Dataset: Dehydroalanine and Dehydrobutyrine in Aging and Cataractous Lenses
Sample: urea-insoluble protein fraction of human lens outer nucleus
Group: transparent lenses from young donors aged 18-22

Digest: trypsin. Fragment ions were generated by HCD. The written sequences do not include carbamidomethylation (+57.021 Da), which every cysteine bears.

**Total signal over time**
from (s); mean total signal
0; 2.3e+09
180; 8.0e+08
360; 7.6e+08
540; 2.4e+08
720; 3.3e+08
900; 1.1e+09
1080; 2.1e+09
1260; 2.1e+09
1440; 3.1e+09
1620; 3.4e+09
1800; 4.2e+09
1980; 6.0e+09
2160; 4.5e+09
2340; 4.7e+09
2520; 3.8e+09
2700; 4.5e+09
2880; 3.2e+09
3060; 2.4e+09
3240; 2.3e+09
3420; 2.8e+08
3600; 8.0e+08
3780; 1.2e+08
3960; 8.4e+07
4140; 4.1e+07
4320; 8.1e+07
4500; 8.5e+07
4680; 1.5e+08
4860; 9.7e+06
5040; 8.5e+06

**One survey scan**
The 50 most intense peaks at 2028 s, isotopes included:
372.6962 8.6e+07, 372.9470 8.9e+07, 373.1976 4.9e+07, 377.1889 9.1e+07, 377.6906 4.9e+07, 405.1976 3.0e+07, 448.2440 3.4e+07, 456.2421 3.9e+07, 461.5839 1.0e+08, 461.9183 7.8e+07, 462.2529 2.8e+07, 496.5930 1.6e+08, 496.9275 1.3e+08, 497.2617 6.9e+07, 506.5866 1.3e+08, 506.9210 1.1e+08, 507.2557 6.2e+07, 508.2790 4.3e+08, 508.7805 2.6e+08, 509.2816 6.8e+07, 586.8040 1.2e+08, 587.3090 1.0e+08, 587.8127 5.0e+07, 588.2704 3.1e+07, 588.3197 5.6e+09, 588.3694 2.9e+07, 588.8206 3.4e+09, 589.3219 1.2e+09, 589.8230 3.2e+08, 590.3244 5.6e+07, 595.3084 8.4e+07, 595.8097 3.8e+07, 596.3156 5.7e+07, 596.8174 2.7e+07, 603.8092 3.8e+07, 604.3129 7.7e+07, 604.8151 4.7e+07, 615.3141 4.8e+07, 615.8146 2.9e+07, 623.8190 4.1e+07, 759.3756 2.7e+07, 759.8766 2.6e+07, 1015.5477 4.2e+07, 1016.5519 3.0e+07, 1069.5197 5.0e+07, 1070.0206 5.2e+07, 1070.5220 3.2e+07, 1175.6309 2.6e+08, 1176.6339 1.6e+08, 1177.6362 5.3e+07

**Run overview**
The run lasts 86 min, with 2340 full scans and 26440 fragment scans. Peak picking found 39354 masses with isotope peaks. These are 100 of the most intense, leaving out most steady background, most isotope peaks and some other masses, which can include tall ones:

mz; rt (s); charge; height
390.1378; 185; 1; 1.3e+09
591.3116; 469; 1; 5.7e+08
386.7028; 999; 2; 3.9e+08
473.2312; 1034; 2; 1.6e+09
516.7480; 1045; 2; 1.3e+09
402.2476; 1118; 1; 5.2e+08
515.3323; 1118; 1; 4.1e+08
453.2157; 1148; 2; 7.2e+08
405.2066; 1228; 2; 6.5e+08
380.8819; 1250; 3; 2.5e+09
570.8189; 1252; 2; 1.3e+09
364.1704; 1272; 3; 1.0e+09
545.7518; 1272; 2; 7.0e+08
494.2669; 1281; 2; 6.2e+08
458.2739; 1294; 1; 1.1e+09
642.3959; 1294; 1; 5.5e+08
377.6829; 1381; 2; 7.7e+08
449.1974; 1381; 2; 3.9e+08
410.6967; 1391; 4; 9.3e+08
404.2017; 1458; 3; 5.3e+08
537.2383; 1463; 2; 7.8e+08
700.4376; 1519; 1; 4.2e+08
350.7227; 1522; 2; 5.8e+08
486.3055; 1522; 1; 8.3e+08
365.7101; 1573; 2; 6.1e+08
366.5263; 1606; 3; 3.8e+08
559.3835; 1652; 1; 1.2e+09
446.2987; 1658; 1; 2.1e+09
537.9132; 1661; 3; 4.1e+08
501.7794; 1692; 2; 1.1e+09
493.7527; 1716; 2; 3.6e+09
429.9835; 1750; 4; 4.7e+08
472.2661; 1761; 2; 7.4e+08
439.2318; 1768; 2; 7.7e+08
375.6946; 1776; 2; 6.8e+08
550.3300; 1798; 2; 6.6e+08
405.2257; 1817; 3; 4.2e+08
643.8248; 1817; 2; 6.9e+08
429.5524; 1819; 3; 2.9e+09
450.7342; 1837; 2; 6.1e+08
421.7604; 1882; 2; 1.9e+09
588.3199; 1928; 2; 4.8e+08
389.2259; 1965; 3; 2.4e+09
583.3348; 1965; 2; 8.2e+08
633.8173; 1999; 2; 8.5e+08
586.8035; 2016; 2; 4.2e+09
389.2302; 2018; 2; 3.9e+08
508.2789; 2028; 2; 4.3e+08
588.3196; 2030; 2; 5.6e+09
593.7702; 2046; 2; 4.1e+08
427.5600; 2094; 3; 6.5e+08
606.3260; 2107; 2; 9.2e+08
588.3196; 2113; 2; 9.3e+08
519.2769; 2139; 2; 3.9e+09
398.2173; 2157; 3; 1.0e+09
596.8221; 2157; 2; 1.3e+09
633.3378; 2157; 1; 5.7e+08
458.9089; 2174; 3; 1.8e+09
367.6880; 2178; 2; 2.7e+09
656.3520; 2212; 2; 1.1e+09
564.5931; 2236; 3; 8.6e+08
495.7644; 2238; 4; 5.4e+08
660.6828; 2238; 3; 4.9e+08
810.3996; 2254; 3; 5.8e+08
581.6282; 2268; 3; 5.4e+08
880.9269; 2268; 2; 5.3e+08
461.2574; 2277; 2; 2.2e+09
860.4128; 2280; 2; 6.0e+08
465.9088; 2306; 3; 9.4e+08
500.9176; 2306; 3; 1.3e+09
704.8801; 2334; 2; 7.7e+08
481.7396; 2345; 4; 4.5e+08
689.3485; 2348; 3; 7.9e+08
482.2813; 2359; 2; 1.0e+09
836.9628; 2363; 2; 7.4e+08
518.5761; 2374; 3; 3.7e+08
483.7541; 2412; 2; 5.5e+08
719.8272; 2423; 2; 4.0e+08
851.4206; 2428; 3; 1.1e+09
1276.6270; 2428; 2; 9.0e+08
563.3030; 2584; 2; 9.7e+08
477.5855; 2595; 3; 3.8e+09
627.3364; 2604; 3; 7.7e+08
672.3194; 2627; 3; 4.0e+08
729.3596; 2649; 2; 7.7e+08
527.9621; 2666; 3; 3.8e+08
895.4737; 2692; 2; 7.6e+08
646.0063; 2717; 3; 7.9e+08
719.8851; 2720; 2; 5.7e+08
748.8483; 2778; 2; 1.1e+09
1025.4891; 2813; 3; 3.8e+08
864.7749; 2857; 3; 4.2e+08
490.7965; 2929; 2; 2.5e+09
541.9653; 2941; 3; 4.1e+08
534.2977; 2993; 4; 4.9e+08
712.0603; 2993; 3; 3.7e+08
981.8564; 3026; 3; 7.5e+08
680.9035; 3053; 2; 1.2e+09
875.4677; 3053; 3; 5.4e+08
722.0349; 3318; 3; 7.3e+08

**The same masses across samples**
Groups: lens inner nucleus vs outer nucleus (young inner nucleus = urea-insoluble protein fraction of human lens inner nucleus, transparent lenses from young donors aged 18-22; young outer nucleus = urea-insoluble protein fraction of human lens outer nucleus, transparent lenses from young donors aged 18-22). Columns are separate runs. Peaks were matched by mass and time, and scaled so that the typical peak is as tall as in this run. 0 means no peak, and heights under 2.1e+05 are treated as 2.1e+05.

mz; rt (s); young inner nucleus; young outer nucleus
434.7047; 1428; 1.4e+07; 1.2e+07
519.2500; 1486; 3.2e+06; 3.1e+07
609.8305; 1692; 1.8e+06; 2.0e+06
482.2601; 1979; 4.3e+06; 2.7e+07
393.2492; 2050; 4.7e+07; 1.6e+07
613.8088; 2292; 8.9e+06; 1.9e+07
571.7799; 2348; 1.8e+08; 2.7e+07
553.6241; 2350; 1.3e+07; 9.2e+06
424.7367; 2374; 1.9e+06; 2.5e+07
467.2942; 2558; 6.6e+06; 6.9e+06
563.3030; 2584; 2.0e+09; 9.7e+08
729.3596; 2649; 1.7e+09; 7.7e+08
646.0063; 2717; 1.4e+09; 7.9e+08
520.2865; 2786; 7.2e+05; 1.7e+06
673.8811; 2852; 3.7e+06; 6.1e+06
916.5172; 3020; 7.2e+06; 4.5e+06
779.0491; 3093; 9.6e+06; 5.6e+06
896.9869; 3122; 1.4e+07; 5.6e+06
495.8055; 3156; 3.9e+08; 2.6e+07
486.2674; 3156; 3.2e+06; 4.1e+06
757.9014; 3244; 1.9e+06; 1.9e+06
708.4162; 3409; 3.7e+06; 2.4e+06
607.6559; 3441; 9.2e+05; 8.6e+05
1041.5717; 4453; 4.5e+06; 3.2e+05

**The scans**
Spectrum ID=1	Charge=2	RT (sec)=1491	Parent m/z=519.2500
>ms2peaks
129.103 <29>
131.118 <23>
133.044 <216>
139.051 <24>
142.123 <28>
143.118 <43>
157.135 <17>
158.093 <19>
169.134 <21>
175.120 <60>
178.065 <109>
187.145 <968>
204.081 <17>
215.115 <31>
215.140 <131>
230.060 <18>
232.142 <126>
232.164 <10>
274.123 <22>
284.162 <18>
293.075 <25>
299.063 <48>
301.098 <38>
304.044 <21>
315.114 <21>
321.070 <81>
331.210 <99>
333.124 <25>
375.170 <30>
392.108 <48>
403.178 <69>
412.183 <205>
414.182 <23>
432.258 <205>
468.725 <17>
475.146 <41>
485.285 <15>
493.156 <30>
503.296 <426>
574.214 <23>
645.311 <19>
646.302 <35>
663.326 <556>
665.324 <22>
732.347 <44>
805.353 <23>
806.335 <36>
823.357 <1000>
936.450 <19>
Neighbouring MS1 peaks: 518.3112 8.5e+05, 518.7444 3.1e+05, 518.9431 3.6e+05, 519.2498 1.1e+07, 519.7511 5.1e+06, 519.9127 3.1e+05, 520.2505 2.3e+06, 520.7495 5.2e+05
Proposed sequence: TLCCATVGR
Probability correct: 0.99
Protein: Fibrillin-1 (FBN1, P35555)
Peak annotations:
- y7, 823.357
- a2, 187.145
- y6, 663.326
- y5, 503.296
- imm C(cam), 133.044
- y7++, 412.183
- y4, 432.258
- b2, 215.140
- y2, 232.142
- y3, 331.210
- internal-CC, 321.070
- y7-H2O++, 403.178
- y1, 175.120
- internal-CCA, 392.108
- y7-NH3, 806.335
- y6-NH3, 646.302
- y2-NH3, 215.115
- internal-CCAT, 493.156
- b3, 375.170
- internal-CAT, 333.124
- internal-CC-CO, 293.075
- y7-H2O, 805.353
- internal-LC, 274.123
- internal-CAT-H2O, 315.114
- y8, 936.450
- y1-NH3, 158.093
- y6-H2O, 645.311
- y8++, 468.725
- y5-H2O, 485.285

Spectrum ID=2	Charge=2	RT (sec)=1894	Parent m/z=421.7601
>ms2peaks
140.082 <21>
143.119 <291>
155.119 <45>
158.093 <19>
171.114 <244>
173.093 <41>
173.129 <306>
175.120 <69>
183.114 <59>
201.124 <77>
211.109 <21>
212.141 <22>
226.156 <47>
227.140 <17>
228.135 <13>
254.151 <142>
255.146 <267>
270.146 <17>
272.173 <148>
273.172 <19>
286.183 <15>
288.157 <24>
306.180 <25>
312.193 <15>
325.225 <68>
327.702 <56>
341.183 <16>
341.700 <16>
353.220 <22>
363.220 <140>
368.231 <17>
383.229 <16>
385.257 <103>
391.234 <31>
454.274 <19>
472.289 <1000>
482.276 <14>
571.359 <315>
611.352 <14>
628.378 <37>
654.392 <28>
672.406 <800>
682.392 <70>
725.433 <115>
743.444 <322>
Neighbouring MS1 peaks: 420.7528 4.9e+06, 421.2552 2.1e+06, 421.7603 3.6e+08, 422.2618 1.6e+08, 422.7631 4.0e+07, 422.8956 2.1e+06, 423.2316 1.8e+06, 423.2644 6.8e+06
Proposed sequence: VATVSLPR
Probability correct: 0.99
Protein: Trypsin (P00761, Sus scrofa), a common contaminant
Peak annotations:
- y4, 472.289
- y6, 672.406
- y7, 743.444
- y5, 571.359
- internal-TV-CO, 173.129
- a2, 143.119
- y2-NH3, 255.146
- b2, 171.114
- y2, 272.173
- b3-H2O, 254.151
- y7-H2O++, 363.220
- y7-H2O, 725.433
- y3, 385.257
- internal-TV, 201.124
- y1, 175.120
- internal-TV-H2O, 183.114
- y6-H2O++, 327.702
- internal-AT, 173.093
- y6-H2O, 654.392
- internal-TVS, 288.157
- b4-H2O, 353.220
- y1-NH3, 158.093
- y4-H2O, 454.274
- internal-TVS-H2O, 270.146
- y3-NH3, 368.231
- y5++, 286.183
- y4-NH3++, 228.135

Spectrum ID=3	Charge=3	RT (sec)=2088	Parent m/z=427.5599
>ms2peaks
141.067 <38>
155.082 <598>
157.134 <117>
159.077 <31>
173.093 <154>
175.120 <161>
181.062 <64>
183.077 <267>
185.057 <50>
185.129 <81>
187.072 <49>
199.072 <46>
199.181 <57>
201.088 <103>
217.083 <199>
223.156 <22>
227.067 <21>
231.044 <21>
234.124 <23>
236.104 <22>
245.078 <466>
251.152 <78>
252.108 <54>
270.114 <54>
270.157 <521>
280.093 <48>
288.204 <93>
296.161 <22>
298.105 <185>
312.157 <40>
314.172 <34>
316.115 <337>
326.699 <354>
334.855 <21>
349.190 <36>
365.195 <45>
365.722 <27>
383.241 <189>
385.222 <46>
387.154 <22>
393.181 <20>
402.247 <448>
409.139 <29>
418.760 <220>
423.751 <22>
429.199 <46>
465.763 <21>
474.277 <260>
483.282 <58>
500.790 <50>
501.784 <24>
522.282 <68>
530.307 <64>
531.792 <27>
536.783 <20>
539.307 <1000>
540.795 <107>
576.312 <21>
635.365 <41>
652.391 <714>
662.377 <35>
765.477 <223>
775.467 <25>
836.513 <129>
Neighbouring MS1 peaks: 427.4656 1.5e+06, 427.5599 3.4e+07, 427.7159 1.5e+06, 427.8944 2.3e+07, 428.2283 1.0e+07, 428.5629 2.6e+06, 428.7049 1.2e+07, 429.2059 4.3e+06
Proposed sequence: EADEALLHNLR
Probability correct: 0.99
Protein: Filensin (BFSP1, Q12934)
Peak annotations:
- y4, 539.307
- y5, 652.391
- y4++, 270.157
- internal-DE, 245.078
- y3, 402.247
- y5++, 326.699
- b3, 316.115
- b2-H2O, 183.077
- y8-H2O++, 474.277
- y6, 765.477
- y7++, 418.760
- internal-DE-CO, 217.083
- y6++, 383.241
- b3-H2O, 298.105
- y1, 175.120
- a2, 173.093
- y7, 836.513
- internal-AL-CO, 157.134
- y9++, 540.795
- b2, 201.088
- y2, 288.204
- internal-AL, 185.129
- internal-LH, 251.152
- y4-NH3, 522.282
- y8++, 483.282
- internal-HN, 252.108
- internal-AD, 187.072
- y3-NH3, 385.222
- internal-DEAL, 429.199
- internal-LHN, 365.195
- y5-NH3, 635.365
- internal-EAL, 314.172
- internal-AD-CO, 159.077
- y9-H2O++, 531.792
- internal-EAL-H2O, 296.161
- internal-ADEA, 387.154
- internal-LH-CO, 223.156
- internal-DE-H2O, 227.067
- y10++, 576.312

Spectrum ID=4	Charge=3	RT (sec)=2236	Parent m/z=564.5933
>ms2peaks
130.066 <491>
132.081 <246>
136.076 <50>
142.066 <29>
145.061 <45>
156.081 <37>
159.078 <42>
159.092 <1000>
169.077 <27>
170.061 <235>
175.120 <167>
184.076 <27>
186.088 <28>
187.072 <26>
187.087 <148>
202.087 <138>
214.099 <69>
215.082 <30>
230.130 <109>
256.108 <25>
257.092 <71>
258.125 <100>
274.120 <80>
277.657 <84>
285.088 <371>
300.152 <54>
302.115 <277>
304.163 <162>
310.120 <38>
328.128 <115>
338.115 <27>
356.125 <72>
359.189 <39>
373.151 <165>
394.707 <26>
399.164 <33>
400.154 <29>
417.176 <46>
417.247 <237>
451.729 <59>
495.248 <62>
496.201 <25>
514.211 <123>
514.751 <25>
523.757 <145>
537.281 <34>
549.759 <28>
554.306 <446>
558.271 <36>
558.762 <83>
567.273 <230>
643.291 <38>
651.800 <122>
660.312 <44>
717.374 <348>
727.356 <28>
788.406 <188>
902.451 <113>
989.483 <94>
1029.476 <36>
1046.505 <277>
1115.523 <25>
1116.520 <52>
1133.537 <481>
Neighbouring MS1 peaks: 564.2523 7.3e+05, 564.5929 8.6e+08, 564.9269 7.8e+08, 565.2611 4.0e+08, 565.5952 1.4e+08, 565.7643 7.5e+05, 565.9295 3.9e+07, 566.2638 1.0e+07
Proposed sequence: WDAWSGSNAYHIER
Probability correct: 0.99
Protein: Beta-crystallin A3 (CRYBA1, P05813)
Peak annotations:
- imm W, 159.092
- y10, 1133.537
- y4, 554.306
- y5, 717.374
- b2, 302.115
- y9, 1046.505
- y3, 417.247
- y10++, 567.273
- y6, 788.406
- y1, 175.120
- b3, 373.151
- y2, 304.163
- y9++, 523.757
- y11-NH3++, 651.800
- y7, 902.451
- internal-AW-CO, 230.130
- internal-AW, 258.125
- y8, 989.483
- y4++, 277.657
- y10-NH3++, 558.762
- a2, 274.120
- y8++, 495.248
- y7++, 451.729
- y10-NH3, 1116.520
- imm Y, 136.076
- internal-SG, 145.061
- y11++, 660.312
- internal-DA-CO, 159.078
- y5++, 359.189
- y10-H2O++, 558.271
- y9-NH3, 1029.476
- y4-NH3, 537.281
- internal-NA, 186.088
- internal-DA, 187.072
- y6++, 394.707
- y9-H2O++, 514.751
- y10-H2O, 1115.523

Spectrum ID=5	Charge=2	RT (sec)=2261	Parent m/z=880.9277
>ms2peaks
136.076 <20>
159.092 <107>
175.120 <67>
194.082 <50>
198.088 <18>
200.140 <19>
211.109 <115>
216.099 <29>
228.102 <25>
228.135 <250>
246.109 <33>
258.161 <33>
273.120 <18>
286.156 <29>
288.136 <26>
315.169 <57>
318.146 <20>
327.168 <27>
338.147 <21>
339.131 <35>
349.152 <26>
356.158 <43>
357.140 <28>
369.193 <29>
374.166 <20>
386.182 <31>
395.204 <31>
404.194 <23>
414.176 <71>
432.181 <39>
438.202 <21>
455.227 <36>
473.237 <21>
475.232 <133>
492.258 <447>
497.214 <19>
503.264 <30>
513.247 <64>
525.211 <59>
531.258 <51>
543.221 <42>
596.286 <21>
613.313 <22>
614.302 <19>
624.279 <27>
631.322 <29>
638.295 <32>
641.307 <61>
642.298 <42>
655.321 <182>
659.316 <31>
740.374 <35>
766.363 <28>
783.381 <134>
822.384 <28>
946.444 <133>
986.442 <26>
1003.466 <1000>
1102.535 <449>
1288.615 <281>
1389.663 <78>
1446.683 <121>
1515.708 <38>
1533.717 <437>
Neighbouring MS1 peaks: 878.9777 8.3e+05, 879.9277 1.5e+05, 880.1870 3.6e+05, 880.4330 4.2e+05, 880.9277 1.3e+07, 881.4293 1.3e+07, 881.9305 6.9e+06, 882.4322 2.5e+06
Proposed sequence: VQSGTWVGYQYPGYR
Probability correct: 0.99
Protein: Beta-crystallin B2 (CRYBB2, P43320)
Peak annotations:
- y8, 1003.466
- y9, 1102.535
- y4, 492.258
- y13, 1533.717
- y10, 1288.615
- b2, 228.135
- y5, 655.321
- y6, 783.381
- y4-NH3, 475.232
- y7, 946.444
- y12, 1446.683
- b2-NH3, 211.109
- imm W, 159.092
- y11, 1389.663
- y1, 175.120
- b6-H2O, 641.307
- b3, 315.169
- y13-H2O, 1515.708
- b5-H2O, 455.227
- b7-H2O, 740.374
- internal-SGT, 246.109
- internal-WV-CO, 258.161
- y5-NH3, 638.295
- b6, 659.316
- y3, 395.204
- internal-QS, 216.099
- a6, 631.322
- internal-WV, 286.156
- y14-H2O++, 822.384
- y8-NH3, 986.442
- internal-GYQ, 349.152
- internal-TW, 288.136
- b5, 473.237
- internal-YPG, 318.146
- internal-QSGT, 374.166
- imm Y, 136.076
- a2, 200.140
- internal-QS-H2O, 198.088
- internal-QSG, 273.120

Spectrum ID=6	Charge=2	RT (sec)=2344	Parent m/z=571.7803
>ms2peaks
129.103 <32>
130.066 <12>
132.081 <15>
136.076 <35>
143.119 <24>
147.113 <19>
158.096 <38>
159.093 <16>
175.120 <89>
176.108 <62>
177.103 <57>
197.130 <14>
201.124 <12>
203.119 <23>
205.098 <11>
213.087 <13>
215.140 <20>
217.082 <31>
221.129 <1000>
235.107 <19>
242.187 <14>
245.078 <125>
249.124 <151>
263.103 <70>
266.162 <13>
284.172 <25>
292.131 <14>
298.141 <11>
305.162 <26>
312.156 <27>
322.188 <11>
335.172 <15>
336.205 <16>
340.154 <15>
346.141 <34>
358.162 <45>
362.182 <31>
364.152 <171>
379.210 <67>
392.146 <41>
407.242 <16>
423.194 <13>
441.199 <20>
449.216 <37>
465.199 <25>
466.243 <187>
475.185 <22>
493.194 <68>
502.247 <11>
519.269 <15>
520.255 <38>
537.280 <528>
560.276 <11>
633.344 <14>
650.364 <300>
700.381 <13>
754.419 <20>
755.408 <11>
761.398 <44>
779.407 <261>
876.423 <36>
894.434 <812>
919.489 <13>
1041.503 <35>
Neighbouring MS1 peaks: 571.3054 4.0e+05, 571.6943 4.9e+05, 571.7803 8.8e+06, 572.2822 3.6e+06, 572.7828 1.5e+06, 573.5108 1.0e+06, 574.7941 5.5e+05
Proposed sequence: TFDEIASGFR
Probability correct: 0.99
Protein: Solute carrier family 2, facilitated glucose transporter member 1 (SLC2A1, P11166)
Peak annotations:
- a2, 221.129
- y8, 894.434
- y5, 537.280
- y6, 650.364
- y7, 779.407
- y4, 466.243
- b3, 364.152
- b2, 249.124
- internal-DE, 245.078
- y1, 175.120
- internal-FD, 263.103
- b4, 493.194
- y3, 379.210
- internal-GF-CO, 177.103
- internal-DEI, 358.162
- y7-H2O, 761.398
- internal-FDE, 392.146
- y5-NH3, 520.255
- y4-NH3, 449.216
- y8-H2O, 876.423
- y9, 1041.503
- b3-H2O, 346.141
- internal-DE-CO, 217.082
- y3-NH3, 362.182
- y2-NH3, 305.162
- a4, 465.199
- b4-H2O, 475.185
- internal-FD-CO, 235.107
- y5-H2O, 519.269
- internal-DEI-H2O, 340.154
- y6-NH3, 633.344
- internal-SGF, 292.131
- y2, 322.188
- internal-GF, 205.098

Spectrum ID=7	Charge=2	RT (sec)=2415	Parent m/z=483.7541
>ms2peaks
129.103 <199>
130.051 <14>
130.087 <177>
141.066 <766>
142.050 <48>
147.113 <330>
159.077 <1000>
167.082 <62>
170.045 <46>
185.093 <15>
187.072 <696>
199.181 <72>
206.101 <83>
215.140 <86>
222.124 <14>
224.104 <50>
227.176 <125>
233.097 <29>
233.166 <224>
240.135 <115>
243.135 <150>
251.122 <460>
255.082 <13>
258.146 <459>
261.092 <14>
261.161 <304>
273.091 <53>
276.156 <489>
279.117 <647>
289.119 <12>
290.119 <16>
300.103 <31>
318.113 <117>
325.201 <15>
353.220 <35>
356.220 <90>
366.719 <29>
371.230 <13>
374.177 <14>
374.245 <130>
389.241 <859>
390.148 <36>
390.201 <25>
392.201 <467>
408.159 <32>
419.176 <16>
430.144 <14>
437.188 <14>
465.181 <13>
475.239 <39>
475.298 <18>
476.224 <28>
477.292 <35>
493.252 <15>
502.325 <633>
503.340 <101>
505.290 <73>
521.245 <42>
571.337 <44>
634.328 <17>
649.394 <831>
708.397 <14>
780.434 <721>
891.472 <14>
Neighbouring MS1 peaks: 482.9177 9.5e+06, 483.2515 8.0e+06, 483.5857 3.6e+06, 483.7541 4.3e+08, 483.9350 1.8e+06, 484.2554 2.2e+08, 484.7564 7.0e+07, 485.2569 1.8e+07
Proposed sequence: GEMFILEK
Probability correct: 0.99
Protein: Beta-crystallin B1 (CRYBB1, P53674)
Peak annotations:
- a2, 159.077
- y3, 389.241
- y5, 649.394
- y6, 780.434
- b2, 187.072
- internal-MF, 279.117
- y4, 502.325
- y2, 276.156
- internal-MFI, 392.201
- internal-MF-CO, 251.122
- y2-H2O, 258.146
- y1, 147.113
- internal-FI, 261.161
- internal-FI-CO, 233.166
- y1-H2O, 129.103
- y1-NH3, 130.087
- internal-LE, 243.135
- internal-FIL, 374.245
- internal-IL, 227.176
- b3, 318.113
- internal-ILE, 356.220
- internal-LE-CO, 215.140
- internal-IL-CO, 199.181
- internal-EMFI, 521.245
- parent-NH3++, 475.239
- internal-EMF-H2O, 390.148
- internal-EMF, 408.159
- b3-H2O, 300.103
- internal-EM-CO, 233.097
- a3, 290.119
- y5++, 325.201
- y7-H2O, 891.472
- internal-EM, 261.092
- a4, 437.188
- b4, 465.181
- y3-H2O, 371.230

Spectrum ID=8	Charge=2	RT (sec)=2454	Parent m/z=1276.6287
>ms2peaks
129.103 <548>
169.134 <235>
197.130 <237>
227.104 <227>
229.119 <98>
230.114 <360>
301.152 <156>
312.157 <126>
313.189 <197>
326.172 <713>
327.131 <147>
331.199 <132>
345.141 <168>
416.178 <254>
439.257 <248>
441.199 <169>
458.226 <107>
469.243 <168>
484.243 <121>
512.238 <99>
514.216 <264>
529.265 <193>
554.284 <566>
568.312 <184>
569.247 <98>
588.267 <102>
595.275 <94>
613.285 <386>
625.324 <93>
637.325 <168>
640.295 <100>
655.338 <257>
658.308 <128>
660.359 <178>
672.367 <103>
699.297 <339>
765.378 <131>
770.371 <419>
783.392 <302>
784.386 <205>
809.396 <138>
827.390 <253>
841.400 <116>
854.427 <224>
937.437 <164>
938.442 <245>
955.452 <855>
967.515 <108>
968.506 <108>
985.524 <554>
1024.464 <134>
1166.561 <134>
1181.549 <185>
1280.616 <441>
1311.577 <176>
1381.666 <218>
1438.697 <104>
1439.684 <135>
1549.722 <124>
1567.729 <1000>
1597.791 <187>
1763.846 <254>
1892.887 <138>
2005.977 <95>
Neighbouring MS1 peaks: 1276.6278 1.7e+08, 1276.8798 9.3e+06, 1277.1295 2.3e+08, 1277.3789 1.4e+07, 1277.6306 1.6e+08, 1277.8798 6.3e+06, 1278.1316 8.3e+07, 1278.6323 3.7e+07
Proposed sequence: GAKPDVSN(deam)GQPEVTGEPVELN(deam)TQAL
Probability correct: 0.98
Protein: Lens fiber major intrinsic protein (MIP, P30301)
Peak annotations:
- b16, 1567.729
- b10, 955.452
- internal-PEV, 326.172
- internal-PVELN(deam), 554.284
- y9, 985.524
- b13, 1280.616
- b8, 770.371
- internal-PEVTGE, 613.285
- internal-TQ, 230.114
- internal-PDVSN(deam), 514.216
- b7, 655.338
- internal-N(deam)TQA, 416.178
- b18, 1763.846
- b9, 827.390
- internal-PVEL, 439.257
- b19-NH3++, 938.442
- internal-PV, 197.130
- internal-PV-CO, 169.134
- internal-PE, 227.104
- b14, 1381.666
- y3-H2O, 313.189
- y5-H2O, 529.265
- y15, 1597.791
- b12, 1181.549
- b6, 568.312
- y6, 660.359
- internal-N(deam)TQ, 345.141
- b5, 469.243
- b10-H2O, 937.437
- internal-TQA, 301.152
- internal-N(deam)TQ-H2O, 327.131
- b19, 1892.887
- b23-H2O++, 1166.561
- y3, 331.199
- internal-PDV, 312.157
- b16-H2O, 1549.722
- internal-PEVTG, 484.243
- y9-H2O, 967.515
- internal-LN(deam)TQ, 458.226
- b15, 1438.697
- internal-EV, 229.119
- b20, 2005.977

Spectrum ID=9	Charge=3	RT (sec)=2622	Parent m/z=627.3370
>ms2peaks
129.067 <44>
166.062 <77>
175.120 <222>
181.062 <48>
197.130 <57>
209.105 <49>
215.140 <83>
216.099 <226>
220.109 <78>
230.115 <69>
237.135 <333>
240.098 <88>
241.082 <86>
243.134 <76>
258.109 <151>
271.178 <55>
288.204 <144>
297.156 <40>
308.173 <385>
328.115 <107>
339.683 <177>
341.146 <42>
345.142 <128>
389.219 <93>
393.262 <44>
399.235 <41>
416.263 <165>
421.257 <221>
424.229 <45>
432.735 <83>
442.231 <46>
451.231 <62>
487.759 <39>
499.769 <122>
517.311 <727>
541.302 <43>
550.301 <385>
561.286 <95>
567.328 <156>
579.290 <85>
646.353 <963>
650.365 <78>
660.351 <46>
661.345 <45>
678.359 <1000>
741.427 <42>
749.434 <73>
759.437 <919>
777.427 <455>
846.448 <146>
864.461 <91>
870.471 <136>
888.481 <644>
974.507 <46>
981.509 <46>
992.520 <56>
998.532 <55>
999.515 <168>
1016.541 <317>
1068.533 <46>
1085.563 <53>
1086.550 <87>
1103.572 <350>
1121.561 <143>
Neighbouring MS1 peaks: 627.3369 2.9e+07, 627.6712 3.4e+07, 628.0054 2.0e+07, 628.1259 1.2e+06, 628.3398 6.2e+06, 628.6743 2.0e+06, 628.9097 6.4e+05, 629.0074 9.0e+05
Proposed sequence: VHALEQVSQELETQLR
Probability correct: 0.99
Protein: Phakinin (BFSP2, Q13515)
Peak annotations:
- b6, 678.359
- y5, 646.353
- y6, 759.437
- y4, 517.311
- y7, 888.481
- b7, 777.427
- b3, 308.173
- b5, 550.301
- y9, 1103.572
- b2, 237.135
- y8, 1016.541
- internal-SQ, 216.099
- y1, 175.120
- b4, 421.257
- b6++, 339.683
- y8-NH3, 999.515
- y3, 416.263
- internal-EQ, 258.109
- b8-H2O, 846.448
- y2, 288.204
- b10, 1121.561
- y7-H2O, 870.471
- internal-SQE, 345.142
- y8-H2O++, 499.769
- b10++, 561.286
- b7++, 389.219
- b8, 864.461
- internal-EQ-H2O, 240.098
- y9-NH3, 1086.550
- internal-LE-CO, 215.140
- b8++, 432.735
- a6, 650.365
- internal-LE, 243.134
- a7, 749.434
- internal-TQ, 230.115
- internal-HALE, 451.231
- b9, 992.520
- y2-NH3, 271.178
- y8-H2O, 998.532
- y9-H2O, 1085.563
- internal-HA, 209.105
- b6-H2O, 660.351
- internal-ALEQ, 442.231
- b9-H2O, 974.507
- a4, 393.262
- y6-H2O, 741.427
- y3-NH3, 399.235
- b9-H2O++, 487.759

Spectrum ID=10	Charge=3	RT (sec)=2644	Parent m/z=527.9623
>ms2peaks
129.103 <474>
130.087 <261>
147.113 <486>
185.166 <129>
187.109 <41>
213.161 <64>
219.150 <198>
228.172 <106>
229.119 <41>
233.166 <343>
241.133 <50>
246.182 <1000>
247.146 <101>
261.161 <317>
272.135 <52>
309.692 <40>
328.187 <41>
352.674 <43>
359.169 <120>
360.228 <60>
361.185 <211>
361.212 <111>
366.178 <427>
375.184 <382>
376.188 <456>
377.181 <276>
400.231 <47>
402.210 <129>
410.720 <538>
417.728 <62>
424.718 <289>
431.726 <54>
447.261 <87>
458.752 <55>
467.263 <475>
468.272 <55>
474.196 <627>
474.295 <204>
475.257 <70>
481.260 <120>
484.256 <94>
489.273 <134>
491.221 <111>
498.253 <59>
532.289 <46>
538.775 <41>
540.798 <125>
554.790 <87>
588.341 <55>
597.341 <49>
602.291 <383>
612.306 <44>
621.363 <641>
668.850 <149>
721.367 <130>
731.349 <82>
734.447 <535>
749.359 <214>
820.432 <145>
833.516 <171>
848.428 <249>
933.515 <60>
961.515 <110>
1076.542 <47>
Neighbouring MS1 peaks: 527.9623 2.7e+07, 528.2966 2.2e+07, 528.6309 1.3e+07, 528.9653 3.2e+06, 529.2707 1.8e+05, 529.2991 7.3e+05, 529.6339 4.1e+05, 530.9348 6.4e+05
Proposed sequence: SDRDKFVIFLDVK
Probability correct: 0.99
Protein: Alpha-crystallin A chain (CRYAA, P02489)
Peak annotations:
- y2, 246.182
- y5, 621.363
- b4, 474.196
- y6, 734.447
- y1, 147.113
- y1-H2O, 129.103
- internal-FLD, 376.188
- b6-H2O++, 366.178
- b5, 602.291
- b6++, 375.184
- internal-IF-CO, 233.166
- internal-IF, 261.161
- b7++, 424.718
- y1-NH3, 130.087
- b7, 848.428
- b6, 749.359
- y4, 474.295
- internal-FV-CO, 219.150
- y7, 833.516
- b11++, 668.850
- a7, 820.432
- internal-IFLD, 489.273
- a6, 721.367
- internal-VI-CO, 185.166
- b3, 359.169
- b8++, 481.260
- y3, 361.212
- b8, 961.515
- y2-H2O, 228.172
- internal-FV, 247.146
- b9++, 554.790
- b6-H2O, 731.349
- internal-FLDV, 475.257
- internal-VI, 213.161
- a8, 933.515
- internal-FVI, 360.228
- internal-DR, 272.135
- internal-RDK, 400.231
- internal-LDV, 328.187
- internal-LD, 229.119

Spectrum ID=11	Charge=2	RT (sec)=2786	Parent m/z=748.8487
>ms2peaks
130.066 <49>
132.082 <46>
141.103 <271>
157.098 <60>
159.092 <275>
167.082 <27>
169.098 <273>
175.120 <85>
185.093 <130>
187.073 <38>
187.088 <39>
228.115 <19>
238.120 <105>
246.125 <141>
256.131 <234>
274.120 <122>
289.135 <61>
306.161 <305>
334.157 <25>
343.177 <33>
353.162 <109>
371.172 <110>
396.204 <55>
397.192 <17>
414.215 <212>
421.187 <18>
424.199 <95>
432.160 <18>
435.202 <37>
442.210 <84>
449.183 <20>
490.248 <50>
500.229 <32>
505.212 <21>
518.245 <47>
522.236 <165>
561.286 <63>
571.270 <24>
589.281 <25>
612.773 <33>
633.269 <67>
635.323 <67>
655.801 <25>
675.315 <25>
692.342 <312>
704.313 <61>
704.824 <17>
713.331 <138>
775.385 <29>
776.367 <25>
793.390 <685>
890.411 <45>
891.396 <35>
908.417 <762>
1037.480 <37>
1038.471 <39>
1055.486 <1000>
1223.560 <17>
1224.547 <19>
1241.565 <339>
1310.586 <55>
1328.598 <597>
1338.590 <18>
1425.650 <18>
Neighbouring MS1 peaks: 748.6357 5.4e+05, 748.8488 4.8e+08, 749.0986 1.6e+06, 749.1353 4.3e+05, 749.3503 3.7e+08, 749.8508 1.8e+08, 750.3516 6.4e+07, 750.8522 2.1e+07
Proposed sequence: APSWFDTGLSEMR
Probability correct: 0.99
Protein: Alpha-crystallin B chain (CRYAB, P02511)
Peak annotations:
- y9, 1055.486
- y8, 908.417
- y7, 793.390
- y11, 1328.598
- y10, 1241.565
- y6, 692.342
- y2, 306.161
- imm W, 159.092
- b2, 169.098
- a2, 141.103
- b3, 256.131
- a4, 414.215
- y4, 522.236
- internal-SW-CO, 246.125
- y12++, 713.331
- internal-PS, 185.093
- internal-SW, 274.120
- internal-PSW, 371.172
- internal-PSW-H2O, 353.162
- b3-H2O, 238.120
- b4-H2O, 424.199
- y1, 175.120
- b4, 442.210
- y5, 635.323
- internal-PSWFD, 633.269
- a5, 561.286
- y2-NH3, 289.135
- b6, 704.313
- internal-PS-CO, 157.098
- y11-H2O, 1310.586
- internal-PSWF, 518.245
- y8-H2O, 890.411
- y3, 435.202
- y9-H2O, 1037.480
- y8-NH3, 891.396
- y10-NH3++, 612.773
- y7-H2O, 775.385
- internal-PS-H2O, 167.082
- y11-H2O++, 655.801
- y6-NH3, 675.315
- y7-NH3, 776.367
- internal-WF, 334.157
- b5, 589.281
- b5-H2O, 571.270
- y4-NH3, 505.212
- internal-WFD, 449.183
- y10-NH3, 1224.547
- internal-SWF, 421.187
- y12, 1425.650
- y12-NH3++, 704.824
- y10-H2O, 1223.560

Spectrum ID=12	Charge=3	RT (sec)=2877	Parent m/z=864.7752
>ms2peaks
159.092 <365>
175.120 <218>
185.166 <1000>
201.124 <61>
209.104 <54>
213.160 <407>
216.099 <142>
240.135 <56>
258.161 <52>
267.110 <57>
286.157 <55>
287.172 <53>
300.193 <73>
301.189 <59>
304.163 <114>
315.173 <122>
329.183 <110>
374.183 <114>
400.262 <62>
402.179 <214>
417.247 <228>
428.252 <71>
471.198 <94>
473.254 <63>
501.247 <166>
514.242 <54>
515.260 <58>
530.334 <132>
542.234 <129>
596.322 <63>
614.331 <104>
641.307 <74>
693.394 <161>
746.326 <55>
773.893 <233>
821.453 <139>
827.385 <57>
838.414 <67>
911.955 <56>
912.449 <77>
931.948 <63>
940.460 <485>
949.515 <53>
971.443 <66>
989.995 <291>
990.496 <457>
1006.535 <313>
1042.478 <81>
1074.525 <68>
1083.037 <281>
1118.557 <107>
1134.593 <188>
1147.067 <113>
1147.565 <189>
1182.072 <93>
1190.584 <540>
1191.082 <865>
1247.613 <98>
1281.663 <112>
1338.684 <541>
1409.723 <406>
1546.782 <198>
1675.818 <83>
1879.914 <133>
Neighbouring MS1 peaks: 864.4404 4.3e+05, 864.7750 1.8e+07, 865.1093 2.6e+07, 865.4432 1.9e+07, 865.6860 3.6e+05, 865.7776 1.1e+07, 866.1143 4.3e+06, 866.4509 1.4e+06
Proposed sequence: VLSGAWVGFEHAGFQGQQYILER
Probability correct: 0.99
Protein: Beta-crystallin A4 (CRYBA4, P53673)
Peak annotations:
- a2, 185.166
- y21++ isotope, 1191.082
- y11, 1338.684
- y21++, 1190.584
- y16++, 940.460
- y17++ isotope, 990.496
- b2, 213.160
- y12, 1409.723
- imm W, 159.092
- y8, 1006.535
- y17++, 989.995
- y18++, 1083.037
- y13++, 773.893
- y3, 417.247
- y1, 175.120
- internal-SGAW, 402.179
- y13, 1546.782
- y20++ isotope, 1147.565
- y9, 1134.593
- y5, 693.394
- internal-SGA, 216.099
- y6, 821.453
- y16, 1879.914
- y4, 530.334
- y2, 304.163
- y20++, 1147.067
- y10, 1281.663
- internal-LSGA, 329.183
- y19++, 1118.557
- b6, 614.331
- internal-GFEH, 471.198
- y21-NH3++, 1182.072
- y14, 1675.818
- y15++ isotope, 912.449
- b3, 300.193
- b5, 428.252
- y18-NH3++, 1074.525
- y14++, 838.414
- y16-NH3++, 931.948
- b6-H2O, 596.322
- internal-LS, 201.124
- internal-EH, 267.110
- y15++, 911.955
- internal-WV, 286.157
- internal-HA, 209.104
- y7, 949.515
- internal-WV-CO, 258.161

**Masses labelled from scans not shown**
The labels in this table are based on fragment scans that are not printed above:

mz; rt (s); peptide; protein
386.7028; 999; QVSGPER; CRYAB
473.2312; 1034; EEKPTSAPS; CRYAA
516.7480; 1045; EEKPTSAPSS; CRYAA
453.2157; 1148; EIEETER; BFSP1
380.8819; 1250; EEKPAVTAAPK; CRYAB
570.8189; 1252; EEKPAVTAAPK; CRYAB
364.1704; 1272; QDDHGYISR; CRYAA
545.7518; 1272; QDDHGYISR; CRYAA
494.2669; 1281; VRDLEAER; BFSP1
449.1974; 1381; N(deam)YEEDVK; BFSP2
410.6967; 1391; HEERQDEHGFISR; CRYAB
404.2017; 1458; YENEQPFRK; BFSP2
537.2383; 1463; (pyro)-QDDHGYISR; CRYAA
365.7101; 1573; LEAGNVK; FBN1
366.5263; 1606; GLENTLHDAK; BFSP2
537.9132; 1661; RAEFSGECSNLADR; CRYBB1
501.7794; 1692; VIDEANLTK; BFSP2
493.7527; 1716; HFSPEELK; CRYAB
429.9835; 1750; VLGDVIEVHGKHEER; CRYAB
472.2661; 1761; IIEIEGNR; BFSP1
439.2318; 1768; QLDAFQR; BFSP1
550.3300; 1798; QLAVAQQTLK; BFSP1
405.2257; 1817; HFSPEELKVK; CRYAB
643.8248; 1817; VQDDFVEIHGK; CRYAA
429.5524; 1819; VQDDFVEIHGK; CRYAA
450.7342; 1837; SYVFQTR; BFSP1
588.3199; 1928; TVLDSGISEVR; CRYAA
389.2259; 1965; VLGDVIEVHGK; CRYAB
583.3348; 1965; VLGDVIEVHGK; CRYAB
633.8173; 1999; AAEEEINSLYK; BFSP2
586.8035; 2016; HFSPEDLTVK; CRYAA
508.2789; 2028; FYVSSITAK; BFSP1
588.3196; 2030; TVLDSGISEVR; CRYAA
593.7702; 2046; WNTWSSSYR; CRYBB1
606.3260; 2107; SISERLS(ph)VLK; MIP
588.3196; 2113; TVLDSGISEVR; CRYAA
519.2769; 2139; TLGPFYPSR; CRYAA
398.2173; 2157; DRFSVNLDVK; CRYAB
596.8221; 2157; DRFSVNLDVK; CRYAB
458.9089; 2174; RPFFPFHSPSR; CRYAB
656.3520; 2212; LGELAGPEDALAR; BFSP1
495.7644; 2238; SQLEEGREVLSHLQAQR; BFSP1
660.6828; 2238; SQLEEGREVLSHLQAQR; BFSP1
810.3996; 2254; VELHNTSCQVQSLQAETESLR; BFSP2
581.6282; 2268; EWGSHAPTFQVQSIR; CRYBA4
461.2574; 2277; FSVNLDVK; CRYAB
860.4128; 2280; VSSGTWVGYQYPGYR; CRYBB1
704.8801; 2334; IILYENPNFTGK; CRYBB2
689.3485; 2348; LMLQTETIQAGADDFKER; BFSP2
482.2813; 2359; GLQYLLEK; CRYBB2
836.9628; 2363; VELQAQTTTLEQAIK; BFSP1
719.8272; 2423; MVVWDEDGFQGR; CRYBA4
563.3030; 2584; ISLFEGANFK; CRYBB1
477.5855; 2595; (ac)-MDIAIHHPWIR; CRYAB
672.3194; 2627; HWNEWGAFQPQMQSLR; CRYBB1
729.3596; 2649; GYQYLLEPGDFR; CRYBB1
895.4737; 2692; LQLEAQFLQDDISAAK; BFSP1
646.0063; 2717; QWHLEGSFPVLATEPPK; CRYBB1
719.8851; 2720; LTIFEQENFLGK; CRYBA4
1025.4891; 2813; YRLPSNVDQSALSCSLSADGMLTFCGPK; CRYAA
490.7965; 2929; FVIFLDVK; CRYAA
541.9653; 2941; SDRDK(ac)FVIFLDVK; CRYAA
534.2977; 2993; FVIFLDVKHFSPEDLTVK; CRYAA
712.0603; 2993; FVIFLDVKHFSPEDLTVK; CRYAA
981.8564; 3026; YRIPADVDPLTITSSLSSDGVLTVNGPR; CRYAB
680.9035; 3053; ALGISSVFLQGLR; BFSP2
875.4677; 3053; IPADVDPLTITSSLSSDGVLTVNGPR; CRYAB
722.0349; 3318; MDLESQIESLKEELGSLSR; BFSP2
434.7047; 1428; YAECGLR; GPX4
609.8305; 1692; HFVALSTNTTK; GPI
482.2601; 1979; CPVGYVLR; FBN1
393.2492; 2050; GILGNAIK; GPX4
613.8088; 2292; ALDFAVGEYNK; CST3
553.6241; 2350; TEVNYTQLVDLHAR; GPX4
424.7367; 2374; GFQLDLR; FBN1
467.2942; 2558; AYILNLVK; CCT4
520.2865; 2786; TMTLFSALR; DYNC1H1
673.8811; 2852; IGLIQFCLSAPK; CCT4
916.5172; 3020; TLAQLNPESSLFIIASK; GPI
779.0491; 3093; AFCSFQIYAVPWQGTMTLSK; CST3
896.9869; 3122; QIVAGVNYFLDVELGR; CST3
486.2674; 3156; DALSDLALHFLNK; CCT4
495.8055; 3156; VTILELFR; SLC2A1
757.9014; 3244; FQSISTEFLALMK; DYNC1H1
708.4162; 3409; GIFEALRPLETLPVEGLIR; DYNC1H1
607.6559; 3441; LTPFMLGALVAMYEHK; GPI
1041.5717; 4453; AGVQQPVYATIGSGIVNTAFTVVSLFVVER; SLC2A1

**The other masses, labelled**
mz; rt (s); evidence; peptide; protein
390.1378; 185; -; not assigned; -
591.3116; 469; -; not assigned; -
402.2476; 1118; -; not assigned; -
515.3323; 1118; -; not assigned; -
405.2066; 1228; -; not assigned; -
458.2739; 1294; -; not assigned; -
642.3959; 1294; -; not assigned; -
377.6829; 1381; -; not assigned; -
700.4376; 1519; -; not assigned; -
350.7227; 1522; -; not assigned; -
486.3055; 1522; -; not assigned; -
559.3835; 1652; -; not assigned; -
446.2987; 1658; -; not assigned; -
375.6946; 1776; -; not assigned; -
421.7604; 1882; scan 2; VATVSLPR; Trypsin (P00761) of Sus scrofa, a contaminant
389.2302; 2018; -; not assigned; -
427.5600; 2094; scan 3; EADEALLHNLR; BFSP1
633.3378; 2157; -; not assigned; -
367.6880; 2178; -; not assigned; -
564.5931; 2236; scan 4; WDAWSGSNAYHIER; CRYBA1
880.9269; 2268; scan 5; VQSGTWVGYQYPGYR; CRYBB2
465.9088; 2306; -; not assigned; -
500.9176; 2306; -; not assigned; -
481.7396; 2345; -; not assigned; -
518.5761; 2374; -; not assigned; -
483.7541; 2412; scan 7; GEMFILEK; CRYBB1
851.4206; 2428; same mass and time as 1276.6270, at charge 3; GAKPDVSN(deam)GQPEVTGEPVELN(deam)TQAL; MIP
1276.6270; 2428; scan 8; GAKPDVSN(deam)GQPEVTGEPVELN(deam)TQAL; MIP
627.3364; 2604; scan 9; VHALEQVSQELETQLR; BFSP2
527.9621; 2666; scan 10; SDRDKFVIFLDVK; CRYAA
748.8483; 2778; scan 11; APSWFDTGLSEMR; CRYAB
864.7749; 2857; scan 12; VLSGAWVGFEHAGFQGQQYILER; CRYBA4
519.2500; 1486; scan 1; TLCCATVGR; FBN1
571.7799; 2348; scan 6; TFDEIASGFR; SLC2A1

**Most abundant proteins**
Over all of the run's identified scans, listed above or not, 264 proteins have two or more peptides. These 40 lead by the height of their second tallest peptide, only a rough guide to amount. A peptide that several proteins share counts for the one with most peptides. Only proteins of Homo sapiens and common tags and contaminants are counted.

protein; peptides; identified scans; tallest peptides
Alpha-crystallin A chain (CRYAA, P02489); 68; 1084; 5.6e+09 4.2e+09 3.9e+09
Alpha-crystallin B chain (CRYAB, P02511); 88; 1489; 3.8e+09 3.6e+09 2.5e+09
Phakinin (BFSP2, Q13515); 65; 445; 1.2e+09 1.1e+09 8.5e+08
Beta-crystallin B1 (CRYBB1, P53674); 41; 271; 1.3e+09 9.7e+08 7.9e+08
Lens fiber major intrinsic protein (MIP, P30301); 8; 56; 1.1e+09 9.2e+08 4.0e+07
Filensin (BFSP1, Q12934); 97; 622; 1.1e+09 7.7e+08 7.6e+08
Beta-crystallin B2 (CRYBB2, P43320); 39; 201; 1.0e+09 7.7e+08 5.3e+08
Beta-crystallin A3 (CRYBA1, P05813); 24; 142; 8.6e+08 7.2e+08 4.4e+08
Beta-crystallin A4 (CRYBA4, P53673); 22; 170; 5.7e+08 5.4e+08 4.2e+08
Lens fiber membrane intrinsic protein (LIM2, P55344); 8; 28; 3.1e+08 2.6e+08 4.5e+07
Gap junction alpha-3 protein (GJA3, Q9Y6H8); 16; 50; 3.7e+08 2.5e+08 1.1e+08
Lactase-like protein (LCTL, Q6UWM7); 39; 158; 2.6e+08 2.0e+08 1.4e+08
Gamma-crystallin S (CRYGS, P22914); 18; 111; 3.0e+08 2.0e+08 1.9e+08
Brain acid soluble protein 1 (BASP1, P80723); 45; 240; 2.7e+08 1.9e+08 1.7e+08
Keratin, type II cytoskeletal 1 (KRT1, P04264), a common contaminant; 46; 118; 2.0e+08 1.9e+08 1.6e+08
Ras-related C3 botulinum toxin substrate 1 (RAC1, P63000); 12; 50; 2.1e+08 1.8e+08 1.3e+08
Actin, cytoplasmic 2 (ACTG1, P63261); 26; 82; 2.4e+08 1.7e+08 1.4e+08
Aldehyde dehydrogenase 1A1 (ALDH1A1, P00352); 41; 137; 1.5e+08 1.4e+08 1.3e+08
Gamma-crystallin C (CRYGC, P07315); 13; 43; 1.4e+08 1.1e+08 1.1e+08
Carbonic anhydrase 14 (CA14, Q9ULX7); 17; 40; 1.2e+08 1.1e+08 8.9e+07
Gamma-crystallin D (CRYGD, P07320); 11; 29; 1.2e+08 1.1e+08 7.3e+07
Keratin, type I cytoskeletal 9 (KRT9, P35527), a common contaminant; 38; 96; 1.3e+08 1.0e+08 9.7e+07
Caveolin-1 (CAV1, Q03135); 7; 28; 1.5e+08 7.2e+07 4.7e+07
Glyceraldehyde-3-phosphate dehydrogenase (GAPDH, P04406); 20; 81; 1.4e+08 7.1e+07 6.6e+07
Gap junction alpha-8 protein (GJA8, P48165); 16; 41; 1.3e+08 7.1e+07 6.4e+07
Lengsin (LGSN, Q5TDP6); 11; 28; 7.2e+07 7.1e+07 6.9e+07
Heat shock protein beta-1 (HSPB1, P04792); 6; 18; 5.8e+07 5.4e+07 1.6e+07
Sorbitol dehydrogenase (SORD, Q00796); 22; 64; 5.8e+07 5.2e+07 4.3e+07
Carbonyl reductase [NADPH] 1 (CBR1, P16152); 17; 36; 5.4e+07 5.2e+07 4.5e+07
Keratin, type I cytoskeletal 10 (KRT10, P13645), a common contaminant; 34; 69; 5.8e+07 4.9e+07 4.8e+07
Ras-related protein Rab-6A (RAB6A, P20340); 15; 30; 5.5e+07 4.9e+07 4.7e+07
Transforming protein RhoA (RHOA, P61586); 15; 35; 5.8e+07 4.5e+07 3.9e+07
Fructose-bisphosphate aldolase A (ALDOA, P04075); 20; 47; 5.7e+07 4.4e+07 4.4e+07
Glutathione synthetase (GSS, P48637); 28; 50; 4.4e+07 4.3e+07 2.9e+07
Limbic system-associated membrane protein (LSAMP, Q13449); 14; 37; 7.9e+07 4.1e+07 3.9e+07
Carbonic anhydrase 4 (CA4, P22748); 11; 24; 5.6e+07 4.1e+07 3.0e+07
Band 4.1-like protein 2 (EPB41L2, O43491); 27; 60; 5.2e+07 4.0e+07 3.7e+07
Cell adhesion molecule 2 (CADM2, Q8N3J6); 17; 48; 4.7e+07 3.9e+07 3.9e+07
Peroxiredoxin-6 (PRDX6, P30041); 21; 56; 6.0e+07 3.8e+07 3.2e+07
Neuronal cell adhesion molecule (NRCAM, Q92823); 33; 66; 3.9e+07 3.7e+07 3.2e+07

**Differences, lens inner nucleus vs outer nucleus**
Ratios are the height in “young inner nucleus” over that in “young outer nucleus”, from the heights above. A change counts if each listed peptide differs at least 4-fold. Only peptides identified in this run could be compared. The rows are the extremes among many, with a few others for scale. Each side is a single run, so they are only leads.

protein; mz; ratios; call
Solute carrier family 2, facilitated glucose transporter member 1 (SLC2A1, P11166); 571.7799, 495.8055, 1041.5717; 6.7, 15, 14; higher in young inner nucleus
Beta-crystallin B1 (CRYBB1, P53674); 563.3030, 646.0063, 729.3596; 2.1, 1.8, 2.2; no clear change
Cystatin-C (CST3, P01034); 613.8088, 779.0491, 896.9869; 0.47, 1.7, 2.5; no clear change
Phospholipid hydroperoxide glutathione peroxidase GPX4 (GPX4, P36969); 393.2492, 434.7047, 553.6241; 2.9, 1.2, 1.4; no clear change
Glucose-6-phosphate isomerase (GPI, P06744); 916.5172, 609.8305, 607.6559; 1.6, 0.9, 1.1; no clear change
Cytoplasmic dynein 1 heavy chain 1 (DYNC1H1, Q14204); 708.4162, 757.9014, 520.2865; 1.54, 1, 0.42; no clear change
T-complex protein 1 subunit delta (CCT4, P50991); 467.2942, 673.8811, 486.2674; 0.96, 0.61, 0.78; no clear change
Fibrillin-1 (FBN1, P35555); 519.2500, 482.2601, 424.7367; 0.1, 0.16, 0.076; lower in young inner nucleus